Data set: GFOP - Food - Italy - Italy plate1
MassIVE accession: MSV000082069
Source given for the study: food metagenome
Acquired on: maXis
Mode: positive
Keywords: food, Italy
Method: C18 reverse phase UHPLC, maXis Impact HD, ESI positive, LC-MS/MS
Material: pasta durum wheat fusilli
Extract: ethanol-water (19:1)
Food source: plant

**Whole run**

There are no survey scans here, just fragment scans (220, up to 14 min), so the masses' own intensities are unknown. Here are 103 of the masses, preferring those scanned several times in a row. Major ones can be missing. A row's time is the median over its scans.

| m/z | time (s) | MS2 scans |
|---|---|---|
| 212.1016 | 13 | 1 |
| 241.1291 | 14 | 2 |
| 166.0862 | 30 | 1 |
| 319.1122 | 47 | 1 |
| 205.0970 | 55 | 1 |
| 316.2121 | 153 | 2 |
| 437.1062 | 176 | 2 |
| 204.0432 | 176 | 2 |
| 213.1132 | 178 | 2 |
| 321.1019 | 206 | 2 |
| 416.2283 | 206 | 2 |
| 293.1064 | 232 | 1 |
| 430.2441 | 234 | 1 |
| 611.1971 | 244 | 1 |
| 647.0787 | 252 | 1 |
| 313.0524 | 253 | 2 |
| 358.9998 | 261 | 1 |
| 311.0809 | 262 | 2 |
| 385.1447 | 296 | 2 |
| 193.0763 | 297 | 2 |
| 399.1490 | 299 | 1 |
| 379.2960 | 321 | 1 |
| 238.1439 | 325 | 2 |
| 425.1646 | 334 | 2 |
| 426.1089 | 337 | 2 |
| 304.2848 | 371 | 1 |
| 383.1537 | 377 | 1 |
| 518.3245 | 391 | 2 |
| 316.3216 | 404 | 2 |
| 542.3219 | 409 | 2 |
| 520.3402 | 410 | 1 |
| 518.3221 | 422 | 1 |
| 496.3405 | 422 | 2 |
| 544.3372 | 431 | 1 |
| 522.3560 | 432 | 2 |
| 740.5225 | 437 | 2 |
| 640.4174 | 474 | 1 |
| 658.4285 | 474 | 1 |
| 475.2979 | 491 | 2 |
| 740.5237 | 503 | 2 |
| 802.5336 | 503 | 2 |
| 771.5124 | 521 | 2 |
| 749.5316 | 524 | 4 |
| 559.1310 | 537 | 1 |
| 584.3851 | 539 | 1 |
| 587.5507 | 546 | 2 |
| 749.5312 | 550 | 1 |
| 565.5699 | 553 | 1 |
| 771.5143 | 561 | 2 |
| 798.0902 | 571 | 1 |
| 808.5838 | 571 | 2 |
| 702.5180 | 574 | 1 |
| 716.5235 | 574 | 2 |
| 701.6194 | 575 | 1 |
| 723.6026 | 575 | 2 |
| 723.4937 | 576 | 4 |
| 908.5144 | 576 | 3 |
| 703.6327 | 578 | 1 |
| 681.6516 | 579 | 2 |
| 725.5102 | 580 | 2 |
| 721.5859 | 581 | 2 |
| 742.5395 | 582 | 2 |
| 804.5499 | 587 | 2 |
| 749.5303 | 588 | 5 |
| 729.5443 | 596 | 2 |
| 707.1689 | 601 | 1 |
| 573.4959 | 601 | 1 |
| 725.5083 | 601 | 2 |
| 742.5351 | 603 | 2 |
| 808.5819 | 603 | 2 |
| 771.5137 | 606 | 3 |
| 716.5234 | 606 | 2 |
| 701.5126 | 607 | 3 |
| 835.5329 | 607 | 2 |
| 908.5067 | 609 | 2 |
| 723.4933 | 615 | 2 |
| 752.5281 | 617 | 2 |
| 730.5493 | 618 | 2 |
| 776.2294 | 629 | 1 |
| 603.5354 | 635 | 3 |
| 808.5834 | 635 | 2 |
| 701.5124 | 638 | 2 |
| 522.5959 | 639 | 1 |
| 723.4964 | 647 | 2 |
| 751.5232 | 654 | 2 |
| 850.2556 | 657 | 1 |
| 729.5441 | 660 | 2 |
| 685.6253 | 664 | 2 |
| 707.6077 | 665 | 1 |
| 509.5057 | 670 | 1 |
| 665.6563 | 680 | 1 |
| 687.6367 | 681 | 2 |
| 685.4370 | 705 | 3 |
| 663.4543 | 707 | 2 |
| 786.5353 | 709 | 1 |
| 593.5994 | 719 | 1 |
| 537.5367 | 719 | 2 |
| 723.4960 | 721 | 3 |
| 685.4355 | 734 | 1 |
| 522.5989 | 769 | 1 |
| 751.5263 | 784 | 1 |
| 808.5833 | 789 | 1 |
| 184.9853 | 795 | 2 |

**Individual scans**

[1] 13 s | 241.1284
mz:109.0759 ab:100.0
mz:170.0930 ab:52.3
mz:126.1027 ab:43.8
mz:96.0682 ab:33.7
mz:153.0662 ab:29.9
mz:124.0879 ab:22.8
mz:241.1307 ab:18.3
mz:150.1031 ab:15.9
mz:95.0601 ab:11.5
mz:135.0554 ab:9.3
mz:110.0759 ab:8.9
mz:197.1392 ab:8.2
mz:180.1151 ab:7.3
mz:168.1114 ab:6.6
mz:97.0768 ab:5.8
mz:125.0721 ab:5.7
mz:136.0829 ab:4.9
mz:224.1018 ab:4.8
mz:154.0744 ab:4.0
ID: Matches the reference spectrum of Anserine. Formula C10H16N4O3, ion [M+H]+, structure Cn1cncc1CC(N=C(O)CCN)C(=O)O.
Peak assignments:
- 241.1307: C10H17N4O3+ precursor
- 197.1392: C9H17N4O+
- 170.0930: C7H12N3O2+
- 153.0662: C7H9N2O2+ from *C(Cc1cncn1C)C(=O)O
- 150.1031: C8H12N3+
- 135.0554: C7H7N2O+
- 126.1027: C6H12N3+
- 109.0759: C6H9N2+
- 97.0768: C5H9N2+ from *Cc1cncn1C
- 95.0601: C5H7N2+ from *Cc1cncn1C

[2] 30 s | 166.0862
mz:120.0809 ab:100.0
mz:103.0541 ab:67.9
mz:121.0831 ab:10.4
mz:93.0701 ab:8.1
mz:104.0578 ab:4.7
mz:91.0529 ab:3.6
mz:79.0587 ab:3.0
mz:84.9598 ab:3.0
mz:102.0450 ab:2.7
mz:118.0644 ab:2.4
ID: Phenylalanine, C9H11NO2, [M+H]+, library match (level 2). SMILES NC(Cc1ccccc1)C(=O)O. Class: Organic acids and derivatives > Carboxylic acids and derivatives.
Peak assignments:
- 120.0809: C8H10N+ phenylalanine immonium
- 103.0541: C8H7+
- 93.0701: C7H9+ from *Cc1ccccc1

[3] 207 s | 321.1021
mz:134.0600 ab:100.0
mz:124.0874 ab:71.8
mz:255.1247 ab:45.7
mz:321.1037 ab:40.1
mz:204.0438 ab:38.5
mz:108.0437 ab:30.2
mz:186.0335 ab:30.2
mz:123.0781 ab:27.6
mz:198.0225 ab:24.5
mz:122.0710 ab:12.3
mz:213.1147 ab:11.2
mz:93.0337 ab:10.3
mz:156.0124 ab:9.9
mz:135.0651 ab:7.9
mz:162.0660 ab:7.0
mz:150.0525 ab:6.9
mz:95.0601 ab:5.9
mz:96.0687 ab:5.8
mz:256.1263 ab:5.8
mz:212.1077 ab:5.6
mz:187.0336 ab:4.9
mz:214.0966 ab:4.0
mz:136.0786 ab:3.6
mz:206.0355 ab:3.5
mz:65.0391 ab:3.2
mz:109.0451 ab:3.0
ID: Putatively N4-Acetylsulfamethazine (C14H16N4O3S, [M+H]+): CC(=O)Nc1ccc(S(=O)(=O)Nc2nc(C)cc(C)n2)cc1.
Peak assignments:
- 321.1037: C14H17N4O3S+ precursor
- 255.1247: C14H15N4O+
- 214.0966: C12H12N3O+
- 204.0438: C6H10N3O3S+
- 198.0225: C8H8NO3S+ from *S(=O)(=O)c1ccc(NC(C)=O)cc1
- 186.0335: C6H8N3O2S+ from *S(=O)(=O)Nc1nc(C)cc(C)n1
- 162.0660: C8H8N3O+
- 134.0600: C8H8NO+ from *c1ccc(NC(C)=O)cc1
- 124.0874: C6H10N3+ from *Nc1nc(C)cc(C)n1
- 123.0781: C6H9N3+•
- 122.0710: C6H8N3+ from *Nc1nc(C)cc(C)n1
- 108.0437: C6H6NO+
- 95.0601: C5H7N2+
- 93.0337: C6H5O+
- 65.0391: C5H5+

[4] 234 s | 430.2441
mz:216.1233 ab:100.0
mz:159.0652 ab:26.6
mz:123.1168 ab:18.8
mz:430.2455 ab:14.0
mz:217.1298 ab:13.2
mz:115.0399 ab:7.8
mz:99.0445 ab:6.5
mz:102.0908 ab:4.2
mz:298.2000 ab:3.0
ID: [M+H]+ of C21H35NO8, probably COC(=O)CCC(=O)OCCN1C(C)(C)CC(OC(=O)CCC(=O)OC)CC1(C)C.
Possible structures for C21H35NO8 [M+H]+ (probability):
- COC(=O)CCC(=O)OCCN1C(C)(C)CC(OC(=O)CCC(=O)OC)CC1(C)C 0.78
- other 0.22
Peak assignments:
- 430.2455: C21H36NO8+ precursor
- 216.1233: C10H18NO4+
- 159.0652: C7H11O4+ from *CCOC(=O)CCC(=O)OC
- 123.1168: C9H15+
- 115.0399: C5H7O3+ from *C(=O)CCC(=O)OC
- 102.0908: C5H12NO+
- 99.0445: C5H7O2+

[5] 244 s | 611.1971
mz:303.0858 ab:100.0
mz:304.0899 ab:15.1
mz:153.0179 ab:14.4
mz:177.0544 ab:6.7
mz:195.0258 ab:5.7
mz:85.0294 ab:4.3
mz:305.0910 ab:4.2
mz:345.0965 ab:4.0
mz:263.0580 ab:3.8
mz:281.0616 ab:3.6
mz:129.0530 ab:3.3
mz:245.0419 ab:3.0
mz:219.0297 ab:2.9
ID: Tentatively Hesperidin, COc1ccc(C2CC(=O)c3c(O)cc(OC4OC(COC5OC(C)C(O)C(O)C5O)C(O)C(O)C4O)cc3O2)cc1O or a related isomer (C28H34O15, [M+H]+). Likely class: Flavonoids.
Peak assignments:
- 303.0858: C16H15O6+
- 177.0544: C10H9O3+
- 153.0179: C7H5O4+
- 85.0294: C4H5O2+

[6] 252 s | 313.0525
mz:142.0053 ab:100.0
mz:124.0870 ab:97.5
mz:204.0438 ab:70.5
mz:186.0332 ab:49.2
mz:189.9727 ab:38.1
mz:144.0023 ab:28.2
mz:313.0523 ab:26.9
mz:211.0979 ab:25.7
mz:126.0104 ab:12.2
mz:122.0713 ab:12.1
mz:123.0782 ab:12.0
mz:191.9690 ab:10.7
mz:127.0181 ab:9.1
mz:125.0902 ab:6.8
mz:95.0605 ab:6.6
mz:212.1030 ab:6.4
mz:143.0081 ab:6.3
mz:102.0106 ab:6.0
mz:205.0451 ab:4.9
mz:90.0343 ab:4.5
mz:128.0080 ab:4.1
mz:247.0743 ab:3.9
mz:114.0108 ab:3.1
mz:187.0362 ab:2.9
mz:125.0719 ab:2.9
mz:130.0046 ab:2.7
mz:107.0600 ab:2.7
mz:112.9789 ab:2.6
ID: [M+H]+ of C12H13ClN4O2S; best candidate, uncertain: Cc1cc(C)nc(NS(=O)(=O)c2ccc(N)c(Cl)c2)n1.
Possible structures for C12H13ClN4O2S [M+H]+ (probability):
- Cc1cc(C)nc(NS(=O)(=O)c2ccc(N)c(Cl)c2)n1 0.65
- Cc1cc(C)nc(NS(=O)(=O)c2ccc(N)cc2Cl)n1 0.05
- other 0.30
Peak assignments:
- 313.0523: C12H14ClN4O2S+ precursor
- 211.0979: C12H11N4+
- 189.9727: C6H5ClNO2S+
- 186.0332: C6H8N3O2S+
- 142.0053: C6H5ClNO+
- 126.0104: C6H5ClN+
- 124.0870: C6H10N3+
- 123.0782: C6H9N3+•
- 122.0713: C6H8N3+
- 102.0106: C4H5ClN+
- 95.0605: C5H7N2+
- 90.0343: C6H4N+

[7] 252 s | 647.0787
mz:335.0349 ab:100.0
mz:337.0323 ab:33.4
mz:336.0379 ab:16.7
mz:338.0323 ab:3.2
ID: Appears at about the same time as scan 6, and the two masses fit one molecule, C12H13ClN4O2S, as [M+H]+ there and [2M+Na]+ here. [2M+Na]+ of C12H13ClN4O2S; best candidate, uncertain: Cc1cc(C)nc(NS(=O)(=O)c2ccc(N)c(Cl)c2)n1. Likely class: Benzene and substituted derivatives. This ion alone may not settle the call.

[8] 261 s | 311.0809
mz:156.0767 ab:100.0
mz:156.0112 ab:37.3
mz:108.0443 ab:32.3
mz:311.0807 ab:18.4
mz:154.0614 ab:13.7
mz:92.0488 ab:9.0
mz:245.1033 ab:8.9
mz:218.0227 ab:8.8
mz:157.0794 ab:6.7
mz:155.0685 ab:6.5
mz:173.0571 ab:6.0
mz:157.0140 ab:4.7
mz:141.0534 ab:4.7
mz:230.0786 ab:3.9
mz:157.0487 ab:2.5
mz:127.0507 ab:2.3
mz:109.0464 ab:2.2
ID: [M+H]+ of C12H14N4O4S, probably Sulfadimethoxine, COc1cc(NS(=O)(=O)c2ccc(N)cc2)nc(OC)n1.
Possible structures for C12H14N4O4S [M+H]+ (probability):
- Sulfadimethoxine, COc1cc(NS(=O)(=O)c2ccc(N)cc2)nc(OC)n1 0.79
- sulphamoprine, COc1cc(OC)nc(NS(=O)(=O)c2ccc(N)cc2)n1 0.09
- Sulfadoxine, COc1ncnc(NS(=O)(=O)c2ccc(N)cc2)c1OC 0.05
- other 0.07
Peak assignments:
- 311.0807: C12H15N4O4S+ precursor
- 245.1033: C12H13N4O2+
- 218.0227: C6H8N3O4S+ from *S(=O)(=O)Nc1cc(OC)nc(OC)n1
- 156.0767: C6H10N3O2+ from *Nc1cc(OC)nc(OC)n1
- 156.0112: C6H6NO2S+ from *S(=O)(=O)c1ccc(N)cc1
- 154.0614: C6H8N3O2+ from *Nc1cc(OC)nc(OC)n1
- 108.0443: C6H6NO+
- 92.0488: C6H6N+ from *c1ccc(N)cc1

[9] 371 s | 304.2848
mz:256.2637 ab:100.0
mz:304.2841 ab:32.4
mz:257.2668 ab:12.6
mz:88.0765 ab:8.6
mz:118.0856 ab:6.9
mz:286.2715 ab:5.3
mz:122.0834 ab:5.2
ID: Tentatively N,N-bis(2-hydroxyethyl)tridecan-1-amine oxide, CCCCCCCCCCCCC[N+]([O-])(CCO)CCO or a related isomer (C17H37NO3, [M+H]+).
Peak assignments:
- 304.2841: C17H38NO3+ precursor
- 256.2637: C16H34NO+
- 118.0856: C5H12NO2+
- 88.0765: C4H10NO+

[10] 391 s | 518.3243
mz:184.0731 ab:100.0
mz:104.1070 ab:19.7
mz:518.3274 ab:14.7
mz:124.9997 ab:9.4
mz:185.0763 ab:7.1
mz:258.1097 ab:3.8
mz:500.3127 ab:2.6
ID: Lipid: LPC 18:3 (C26H48NO7P, [M+H]+).
Peak assignments:
- 518.3274: C26H49NO7P+ precursor
- 184.0731: C5H15NO4P+
- 124.9997: C2H6O4P+
- 104.1070: C5H14NO+

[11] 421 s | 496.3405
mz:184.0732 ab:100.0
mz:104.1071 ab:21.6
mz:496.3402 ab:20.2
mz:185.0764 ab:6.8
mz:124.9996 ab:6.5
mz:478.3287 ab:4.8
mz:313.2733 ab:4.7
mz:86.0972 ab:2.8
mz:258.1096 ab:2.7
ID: lysophosphatidylcholine; LPC 16:0; C24H50NO7P; [M+H]+.
Peak assignments:
- 496.3402: C24H51NO7P+ precursor
- 478.3287: C24H49NO6P+
- 313.2733: C19H37O3+
- 184.0732: C5H15NO4P+
- 124.9996: C2H6O4P+
- 104.1071: C5H14NO+

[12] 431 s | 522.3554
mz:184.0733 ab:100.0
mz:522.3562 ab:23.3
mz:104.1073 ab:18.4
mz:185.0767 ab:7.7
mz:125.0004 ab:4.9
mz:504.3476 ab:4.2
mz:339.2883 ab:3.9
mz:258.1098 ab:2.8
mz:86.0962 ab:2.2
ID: lysophosphatidylcholine; LPC 18:1; C26H52NO7P; [M+H]+. Double-bond position and branching are not determined.
Peak assignments:
- 522.3562: C26H53NO7P+ precursor
- 184.0733: C5H15NO4P+
- 125.0004: C2H6O4P+
- 104.1073: C5H14NO+

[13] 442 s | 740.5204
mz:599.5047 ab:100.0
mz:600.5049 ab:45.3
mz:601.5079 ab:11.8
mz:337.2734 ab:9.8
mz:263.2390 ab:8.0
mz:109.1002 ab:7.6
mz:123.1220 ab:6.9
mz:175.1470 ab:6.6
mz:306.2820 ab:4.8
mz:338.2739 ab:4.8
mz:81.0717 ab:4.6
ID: Level 3: PE 36:4 | C41H74NO8P | [M+H]+. Sum composition; the individual chains are not resolved.
Peak assignments:
- 599.5047: C39H67O4+
- 337.2734: C21H37O3+
- 109.1002: C8H13+

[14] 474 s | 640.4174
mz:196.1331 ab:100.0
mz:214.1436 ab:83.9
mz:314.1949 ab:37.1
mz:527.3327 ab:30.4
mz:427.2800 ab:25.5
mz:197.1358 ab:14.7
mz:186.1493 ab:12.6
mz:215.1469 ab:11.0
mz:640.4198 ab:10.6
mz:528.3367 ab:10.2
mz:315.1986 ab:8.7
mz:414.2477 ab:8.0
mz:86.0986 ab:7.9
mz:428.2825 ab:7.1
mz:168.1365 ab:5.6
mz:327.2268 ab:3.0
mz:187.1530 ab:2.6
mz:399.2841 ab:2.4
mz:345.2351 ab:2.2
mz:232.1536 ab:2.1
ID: [M+H]+, C33H57N3O9, CC(C)C1OC(=O)C(C(C)C)N(C)C(=O)C(C(C)C)OC(=O)C(C(C)C)N(C)C(=O)C(C(C)C)OC(=O)C(C(C)C)N(C)C1=O, Enniatin B [level 2] Isomers are not excluded. Class: Organic acids and derivatives > Peptidomimetics.
Peak assignments:
- 640.4198: C33H58N3O9+ precursor
- 527.3327: C27H47N2O8+
- 427.2800: C22H39N2O6+
- 414.2477: C21H36NO7+
- 399.2841: C21H39N2O5+
- 327.2268: C17H31N2O4+
- 314.1949: C16H28NO5+
- 232.1536: C11H22NO4+
- 214.1436: C11H20NO3+
- 196.1331: C11H18NO2+
- 186.1493: C10H20NO2+

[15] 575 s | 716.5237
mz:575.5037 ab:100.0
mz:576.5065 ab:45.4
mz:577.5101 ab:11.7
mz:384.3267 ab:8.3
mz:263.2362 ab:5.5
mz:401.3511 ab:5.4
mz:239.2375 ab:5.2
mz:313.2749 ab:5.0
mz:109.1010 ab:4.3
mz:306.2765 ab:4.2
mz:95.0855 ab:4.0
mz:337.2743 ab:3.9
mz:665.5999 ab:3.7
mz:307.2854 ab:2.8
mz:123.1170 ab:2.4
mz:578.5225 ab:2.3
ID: Lipid: PE 34:2 (C39H74NO8P, [M+H]+). Sum composition; the individual chains are not resolved.
Peak assignments:
- 575.5037: C37H67O4+
- 384.3267: C26H42NO+
- 313.2749: C19H37O3+
- 263.2362: C18H31O+
- 239.2375: C16H31O+
- 109.1010: C8H13+

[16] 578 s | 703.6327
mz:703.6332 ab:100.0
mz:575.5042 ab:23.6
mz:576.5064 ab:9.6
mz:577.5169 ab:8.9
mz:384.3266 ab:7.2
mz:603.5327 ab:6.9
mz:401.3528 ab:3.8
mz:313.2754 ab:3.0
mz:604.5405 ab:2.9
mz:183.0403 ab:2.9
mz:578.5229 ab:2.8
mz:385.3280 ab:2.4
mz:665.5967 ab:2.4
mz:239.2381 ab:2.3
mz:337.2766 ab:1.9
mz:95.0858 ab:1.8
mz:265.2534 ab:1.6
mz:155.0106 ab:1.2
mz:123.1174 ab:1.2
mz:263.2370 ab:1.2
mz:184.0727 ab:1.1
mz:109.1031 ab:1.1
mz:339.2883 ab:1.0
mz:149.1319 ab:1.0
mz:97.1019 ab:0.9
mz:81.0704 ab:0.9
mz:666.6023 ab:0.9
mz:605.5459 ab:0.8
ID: Tentatively CCCCCCCCC=CCCCCCCCC(=O)OCC(CN1CCN(C)CC1)OC(=O)CCCCCCCC=CCCCCCCCC or a related isomer (C44H82N2O4, [M+H]+). This scan alone may not settle the call.
Peak assignments:
- 703.6332: C44H83N2O4+ precursor
- 604.5405: C39H72O4+•
- 603.5327: C39H71O4+
- 577.5169: C37H69O4+
- 575.5042: C37H67O4+
- 401.3528: C26H45N2O+
- 384.3266: C26H42NO+
- 339.2883: C21H39O3+
- 313.2754: C22H35N+•
- 265.2534: C18H33O+
- 263.2370: C18H31O+
- 183.0403: C7H7N2O4+
- 149.1319: C11H17+
- 123.1174: C9H15+
- 95.0858: C7H11+

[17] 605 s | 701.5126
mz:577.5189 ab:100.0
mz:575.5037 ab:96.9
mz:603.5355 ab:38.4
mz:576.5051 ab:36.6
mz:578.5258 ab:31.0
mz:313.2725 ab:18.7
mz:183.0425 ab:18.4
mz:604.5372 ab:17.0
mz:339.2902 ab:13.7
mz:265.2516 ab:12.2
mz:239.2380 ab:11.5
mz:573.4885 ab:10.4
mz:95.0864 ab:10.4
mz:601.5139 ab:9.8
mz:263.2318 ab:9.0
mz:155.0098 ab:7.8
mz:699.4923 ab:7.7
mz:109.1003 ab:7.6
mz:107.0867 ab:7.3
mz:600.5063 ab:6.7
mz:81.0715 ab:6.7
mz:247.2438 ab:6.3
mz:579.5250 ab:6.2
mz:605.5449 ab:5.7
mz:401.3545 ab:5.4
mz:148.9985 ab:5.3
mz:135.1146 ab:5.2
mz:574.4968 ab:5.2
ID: Tentatively CCCCCC=CCC=CCCCCCCCC(=O)OCC(COP(=O)(O)OCC)OC(=O)CCCCCCCCCCCCCCC or a related isomer (C39H73O8P, [M+H]+). Likely class: Glycerophospholipids.
Peak assignments:
- 603.5355: C39H71O4+
- 577.5189: C37H69O4+
- 575.5037: C37H67O4+
- 573.4885: C37H65O4+
- 339.2902: C21H39O3+
- 313.2725: C19H37O3+
- 265.2516: C18H33O+
- 183.0425: C5H12O5P+
- 155.0098: C3H8O5P+
- 109.1003: C8H13+
- 95.0864: C7H11+

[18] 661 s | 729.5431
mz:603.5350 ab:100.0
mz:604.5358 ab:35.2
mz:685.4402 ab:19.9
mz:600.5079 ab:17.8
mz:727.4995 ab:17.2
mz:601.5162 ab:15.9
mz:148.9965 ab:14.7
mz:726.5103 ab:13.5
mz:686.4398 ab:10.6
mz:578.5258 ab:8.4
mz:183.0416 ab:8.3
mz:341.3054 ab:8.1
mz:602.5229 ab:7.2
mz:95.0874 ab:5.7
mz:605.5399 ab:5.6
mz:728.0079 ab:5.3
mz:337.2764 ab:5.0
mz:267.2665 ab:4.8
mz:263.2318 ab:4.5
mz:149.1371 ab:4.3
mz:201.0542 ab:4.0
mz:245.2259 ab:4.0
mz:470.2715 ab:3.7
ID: Tentatively CCCCCC=CCC=CCCCCCCCC(=O)OC(COC(=O)CCCCCCCCCCCCCCCCC)COP(=O)(O)OCC or a related isomer (C41H77O8P, [M+H]+). Likely class: Glycerophospholipids.
Peak assignments:
- 603.5350: C39H71O4+
- 341.3054: C21H41O3+
- 183.0416: C5H12O5P+

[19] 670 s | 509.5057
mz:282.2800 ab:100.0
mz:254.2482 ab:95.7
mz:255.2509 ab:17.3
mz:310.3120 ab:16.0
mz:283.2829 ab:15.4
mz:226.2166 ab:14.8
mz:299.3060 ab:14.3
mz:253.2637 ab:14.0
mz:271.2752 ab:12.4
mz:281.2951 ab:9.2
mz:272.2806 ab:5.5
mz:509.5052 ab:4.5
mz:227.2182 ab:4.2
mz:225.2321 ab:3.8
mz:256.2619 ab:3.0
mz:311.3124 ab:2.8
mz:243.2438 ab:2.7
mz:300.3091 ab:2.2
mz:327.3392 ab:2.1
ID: Tentatively N-[2-(tetradecanoylamino)ethyl]hexadecanamide, CCCCCCCCCCCCCCCC(=O)NCCNC(=O)CCCCCCCCCCCCC or a related isomer (C32H64N2O2, [M+H]+). Likely class: Fatty Acyls.
Peak assignments:
- 509.5052: C32H65N2O2+ precursor
- 299.3060: C18H39N2O+
- 282.2800: C18H36NO+
- 281.2951: C18H37N2+
- 271.2752: C16H35N2O+
- 254.2482: C16H32NO+
- 253.2637: C16H33N2+
- 226.2166: C14H28NO+

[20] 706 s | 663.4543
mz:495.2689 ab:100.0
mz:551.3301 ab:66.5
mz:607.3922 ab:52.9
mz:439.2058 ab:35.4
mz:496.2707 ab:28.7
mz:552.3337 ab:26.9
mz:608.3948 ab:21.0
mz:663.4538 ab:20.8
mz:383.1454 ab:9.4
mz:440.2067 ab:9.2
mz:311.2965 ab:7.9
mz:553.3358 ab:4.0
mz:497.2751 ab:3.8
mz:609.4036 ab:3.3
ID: Putatively Tris(2,4-di-tert-butylphenyl)phosphate (C42H63O4P, [M+H]+): CC(C)(C)c1ccc(OP(=O)(Oc2ccc(C(C)(C)C)cc2C(C)(C)C)Oc2ccc(C(C)(C)C)cc2C(C)(C)C)c(C(C)(C)C)c1.
Peak assignments:
- 663.4538: C42H64O4P+ precursor
- 607.3922: C38H56O4P+
- 551.3301: C34H48O4P+

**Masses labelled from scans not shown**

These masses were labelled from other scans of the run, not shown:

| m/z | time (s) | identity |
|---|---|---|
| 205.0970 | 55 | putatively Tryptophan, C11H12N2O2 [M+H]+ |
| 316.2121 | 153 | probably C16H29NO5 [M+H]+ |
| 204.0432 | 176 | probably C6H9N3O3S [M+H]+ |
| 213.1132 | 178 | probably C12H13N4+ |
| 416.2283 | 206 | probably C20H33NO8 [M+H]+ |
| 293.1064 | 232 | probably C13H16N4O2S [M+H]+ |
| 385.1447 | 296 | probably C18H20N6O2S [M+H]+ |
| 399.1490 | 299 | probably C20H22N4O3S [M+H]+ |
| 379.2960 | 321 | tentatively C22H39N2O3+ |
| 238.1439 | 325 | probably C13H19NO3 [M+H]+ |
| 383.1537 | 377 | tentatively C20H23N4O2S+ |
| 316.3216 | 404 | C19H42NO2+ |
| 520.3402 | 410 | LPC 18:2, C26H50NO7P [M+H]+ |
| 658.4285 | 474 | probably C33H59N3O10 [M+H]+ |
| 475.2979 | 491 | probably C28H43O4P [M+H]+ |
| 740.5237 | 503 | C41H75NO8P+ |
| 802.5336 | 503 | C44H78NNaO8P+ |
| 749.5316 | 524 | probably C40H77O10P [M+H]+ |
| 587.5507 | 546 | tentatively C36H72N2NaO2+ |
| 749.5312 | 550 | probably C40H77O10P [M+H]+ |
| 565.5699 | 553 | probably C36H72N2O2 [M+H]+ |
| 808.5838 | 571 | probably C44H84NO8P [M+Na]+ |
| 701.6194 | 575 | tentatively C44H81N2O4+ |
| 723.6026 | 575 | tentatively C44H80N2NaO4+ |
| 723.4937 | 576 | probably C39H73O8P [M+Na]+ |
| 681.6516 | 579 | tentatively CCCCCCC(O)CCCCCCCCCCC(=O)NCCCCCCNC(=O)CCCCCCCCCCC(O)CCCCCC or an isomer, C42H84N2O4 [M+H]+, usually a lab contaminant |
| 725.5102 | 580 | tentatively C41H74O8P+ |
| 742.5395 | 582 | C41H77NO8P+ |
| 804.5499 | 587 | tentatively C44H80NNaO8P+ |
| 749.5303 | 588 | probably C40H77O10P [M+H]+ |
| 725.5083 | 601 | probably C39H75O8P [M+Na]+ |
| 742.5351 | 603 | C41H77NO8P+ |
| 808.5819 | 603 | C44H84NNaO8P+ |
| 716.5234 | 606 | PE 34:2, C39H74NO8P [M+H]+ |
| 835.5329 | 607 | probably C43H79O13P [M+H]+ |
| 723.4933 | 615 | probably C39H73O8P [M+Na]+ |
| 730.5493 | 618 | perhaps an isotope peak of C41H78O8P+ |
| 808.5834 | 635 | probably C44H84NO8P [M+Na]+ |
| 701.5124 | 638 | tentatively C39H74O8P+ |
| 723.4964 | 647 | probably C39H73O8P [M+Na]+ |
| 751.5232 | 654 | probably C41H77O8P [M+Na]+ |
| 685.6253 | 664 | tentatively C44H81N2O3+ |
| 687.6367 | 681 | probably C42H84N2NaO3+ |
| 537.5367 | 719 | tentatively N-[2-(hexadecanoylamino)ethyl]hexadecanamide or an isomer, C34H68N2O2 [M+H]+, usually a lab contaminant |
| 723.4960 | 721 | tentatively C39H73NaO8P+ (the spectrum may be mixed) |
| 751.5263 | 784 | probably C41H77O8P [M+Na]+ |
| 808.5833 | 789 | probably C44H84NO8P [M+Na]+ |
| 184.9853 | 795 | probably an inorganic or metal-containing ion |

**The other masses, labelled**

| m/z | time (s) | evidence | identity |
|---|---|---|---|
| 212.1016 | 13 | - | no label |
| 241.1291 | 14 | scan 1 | putatively Anserine, C10H16N4O3 [M+H]+ |
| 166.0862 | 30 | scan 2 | putatively Phenylalanine, C9H11NO2 [M+H]+ |
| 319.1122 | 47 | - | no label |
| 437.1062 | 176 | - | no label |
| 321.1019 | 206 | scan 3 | putatively N4-Acetylsulfamethazine, C14H16N4O3S [M+H]+ |
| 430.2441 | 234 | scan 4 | likely COC(=O)CCC(=O)OCCN1C(C)(C)CC(OC(=O)CCC(=O)OC)CC1(C)C, C21H35NO8 [M+H]+, usually a lab contaminant |
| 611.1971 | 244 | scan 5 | tentatively Hesperidin or an isomer, C28H34O15 [M+H]+ |
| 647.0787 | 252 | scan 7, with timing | probably [2M+Na]+ of the molecule that gives 313.0524 (tentatively Cc1cc(C)nc(NS(=O)(=O)c2ccc(N)c(Cl)c2)n1), often an added standard |
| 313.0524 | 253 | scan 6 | tentatively Cc1cc(C)nc(NS(=O)(=O)c2ccc(N)c(Cl)c2)n1, C12H13ClN4O2S [M+H]+, often an added standard |
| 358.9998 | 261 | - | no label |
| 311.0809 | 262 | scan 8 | likely Sulfadimethoxine, C12H14N4O4S [M+H]+, often an added standard |
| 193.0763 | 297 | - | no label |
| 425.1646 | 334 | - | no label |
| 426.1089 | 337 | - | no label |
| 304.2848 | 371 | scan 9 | tentatively N,N-bis(2-hydroxyethyl)tridecan-1-amine oxide or an isomer, C17H37NO3 [M+H]+, usually a lab contaminant |
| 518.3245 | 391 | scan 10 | LPC 18:3, C26H48NO7P [M+H]+ |
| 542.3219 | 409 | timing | probably [M+Na]+ of the molecule that gives 520.3402 (LPC 18:2) |
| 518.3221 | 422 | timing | probably [M+Na]+ of the molecule that gives 496.3405 (LPC 16:0) |
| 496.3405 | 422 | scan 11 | LPC 16:0, C24H50NO7P [M+H]+ |
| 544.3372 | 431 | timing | probably [M+Na]+ of the molecule that gives 522.3560 (LPC 18:1) |
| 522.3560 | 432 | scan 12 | LPC 18:1, C26H52NO7P [M+H]+ |
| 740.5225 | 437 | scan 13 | PE 36:4, C41H74NO8P [M+H]+ |
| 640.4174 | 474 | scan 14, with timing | putatively Enniatin B, C33H57N3O9 [M+H]+, though it may just be [M+H-H2O]+ of the molecule that gives 658.4285 (C33H59N3O10) |
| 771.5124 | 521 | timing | probably [M+Na]+ of the molecule that gives 749.5316 (C40H77O10P) |
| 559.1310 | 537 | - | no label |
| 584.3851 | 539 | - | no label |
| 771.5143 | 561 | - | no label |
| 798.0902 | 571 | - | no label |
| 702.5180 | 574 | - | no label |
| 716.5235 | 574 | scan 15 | PE 34:2, C39H74NO8P [M+H]+ |
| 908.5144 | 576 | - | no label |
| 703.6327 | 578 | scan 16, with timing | tentatively CCCCCCCCC=CCCCCCCCC(=O)OCC(CN1CCN(C)CC1)OC(=O)CCCCCCCC=CCCCCCCCC or an isomer, C44H82N2O4 [M+H]+, though it may just be [M+Na]+ of the molecule that gives 681.6516 (C42H84N2O4), usually a lab contaminant |
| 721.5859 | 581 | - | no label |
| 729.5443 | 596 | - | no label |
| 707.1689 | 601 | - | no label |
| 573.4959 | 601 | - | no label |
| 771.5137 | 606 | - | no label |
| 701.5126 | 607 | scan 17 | tentatively CCCCCC=CCC=CCCCCCCCC(=O)OCC(COP(=O)(O)OCC)OC(=O)CCCCCCCCCCCCCCC or an isomer, C39H73O8P [M+H]+ |
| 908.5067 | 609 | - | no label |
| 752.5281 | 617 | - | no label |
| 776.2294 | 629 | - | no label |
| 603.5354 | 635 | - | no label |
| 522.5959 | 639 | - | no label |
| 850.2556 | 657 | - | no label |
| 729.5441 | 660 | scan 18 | tentatively CCCCCC=CCC=CCCCCCCCC(=O)OC(COC(=O)CCCCCCCCCCCCCCCCC)COP(=O)(O)OCC or an isomer, C41H77O8P [M+H]+ |
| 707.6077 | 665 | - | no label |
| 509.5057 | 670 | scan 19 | tentatively N-[2-(tetradecanoylamino)ethyl]hexadecanamide or an isomer, C32H64N2O2 [M+H]+, usually a lab contaminant |
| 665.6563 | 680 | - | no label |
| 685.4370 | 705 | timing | probably [M+Na]+ of the molecule that gives 663.4543 (putatively Tris(2,4-di-tert-butylphenyl)phosphate), usually a lab contaminant |
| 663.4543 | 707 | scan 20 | putatively Tris(2,4-di-tert-butylphenyl)phosphate, C42H63O4P [M+H]+, usually a lab contaminant |
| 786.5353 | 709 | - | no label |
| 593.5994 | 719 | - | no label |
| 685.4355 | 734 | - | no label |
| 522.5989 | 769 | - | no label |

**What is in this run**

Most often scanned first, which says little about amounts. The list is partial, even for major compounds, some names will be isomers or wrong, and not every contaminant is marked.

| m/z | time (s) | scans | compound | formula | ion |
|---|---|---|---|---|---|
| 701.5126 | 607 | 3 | tentatively CCCCCC=CCC=CCCCCCCCC(=O)OCC(COP(=O)(O)OCC)OC(=O)CCCCCCCCCCCCCCC or an isomer | C39H73O8P | [M+H]+ |
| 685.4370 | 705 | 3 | putatively Tris(2,4-di-tert-butylphenyl)phosphate, usually a lab contaminant | C42H63O4P | probably [M+Na]+ |
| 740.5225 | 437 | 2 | PE 36:4 | C41H74NO8P | [M+H]+ |
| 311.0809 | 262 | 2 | likely Sulfadimethoxine, often an added standard | C12H14N4O4S | [M+H]+ |
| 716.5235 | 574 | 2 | PE 34:2 | C39H74NO8P | [M+H]+ |
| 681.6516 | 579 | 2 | tentatively CCCCCCC(O)CCCCCCCCCCC(=O)NCCCCCCNC(=O)CCCCCCCCCCC(O)CCCCCC or an isomer, usually a lab contaminant | C42H84N2O4 | [M+H]+ |
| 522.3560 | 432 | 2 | LPC 18:1 | C26H52NO7P | [M+H]+ |
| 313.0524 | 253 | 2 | tentatively Cc1cc(C)nc(NS(=O)(=O)c2ccc(N)c(Cl)c2)n1, often an added standard | C12H13ClN4O2S | [M+H]+ |
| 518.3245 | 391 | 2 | LPC 18:3 | C26H48NO7P | [M+H]+ |
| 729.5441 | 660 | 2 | tentatively CCCCCC=CCC=CCCCCCCCC(=O)OC(COC(=O)CCCCCCCCCCCCCCCCC)COP(=O)(O)OCC or an isomer | C41H77O8P | [M+H]+ |
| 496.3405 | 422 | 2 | LPC 16:0 | C24H50NO7P | [M+H]+ |
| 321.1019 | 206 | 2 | putatively N4-Acetylsulfamethazine | C14H16N4O3S | [M+H]+ |
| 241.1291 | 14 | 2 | putatively Anserine | C10H16N4O3 | [M+H]+ |
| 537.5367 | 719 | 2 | tentatively N-[2-(hexadecanoylamino)ethyl]hexadecanamide or an isomer, usually a lab contaminant | C34H68N2O2 | [M+H]+ |
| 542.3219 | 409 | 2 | LPC 18:2 | C26H50NO7P | probably [M+Na]+ |
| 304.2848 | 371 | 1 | tentatively N,N-bis(2-hydroxyethyl)tridecan-1-amine oxide or an isomer, usually a lab contaminant | C17H37NO3 | [M+H]+ |
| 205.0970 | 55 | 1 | putatively Tryptophan | C11H12N2O2 | [M+H]+ |
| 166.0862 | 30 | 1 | putatively Phenylalanine | C9H11NO2 | [M+H]+ |
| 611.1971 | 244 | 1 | tentatively Hesperidin or an isomer | C28H34O15 | [M+H]+ |
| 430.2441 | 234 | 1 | likely COC(=O)CCC(=O)OCCN1C(C)(C)CC(OC(=O)CCC(=O)OC)CC1(C)C, usually a lab contaminant | C21H35NO8 | [M+H]+ |
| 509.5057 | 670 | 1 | tentatively N-[2-(tetradecanoylamino)ethyl]hexadecanamide or an isomer, usually a lab contaminant | C32H64N2O2 | [M+H]+ |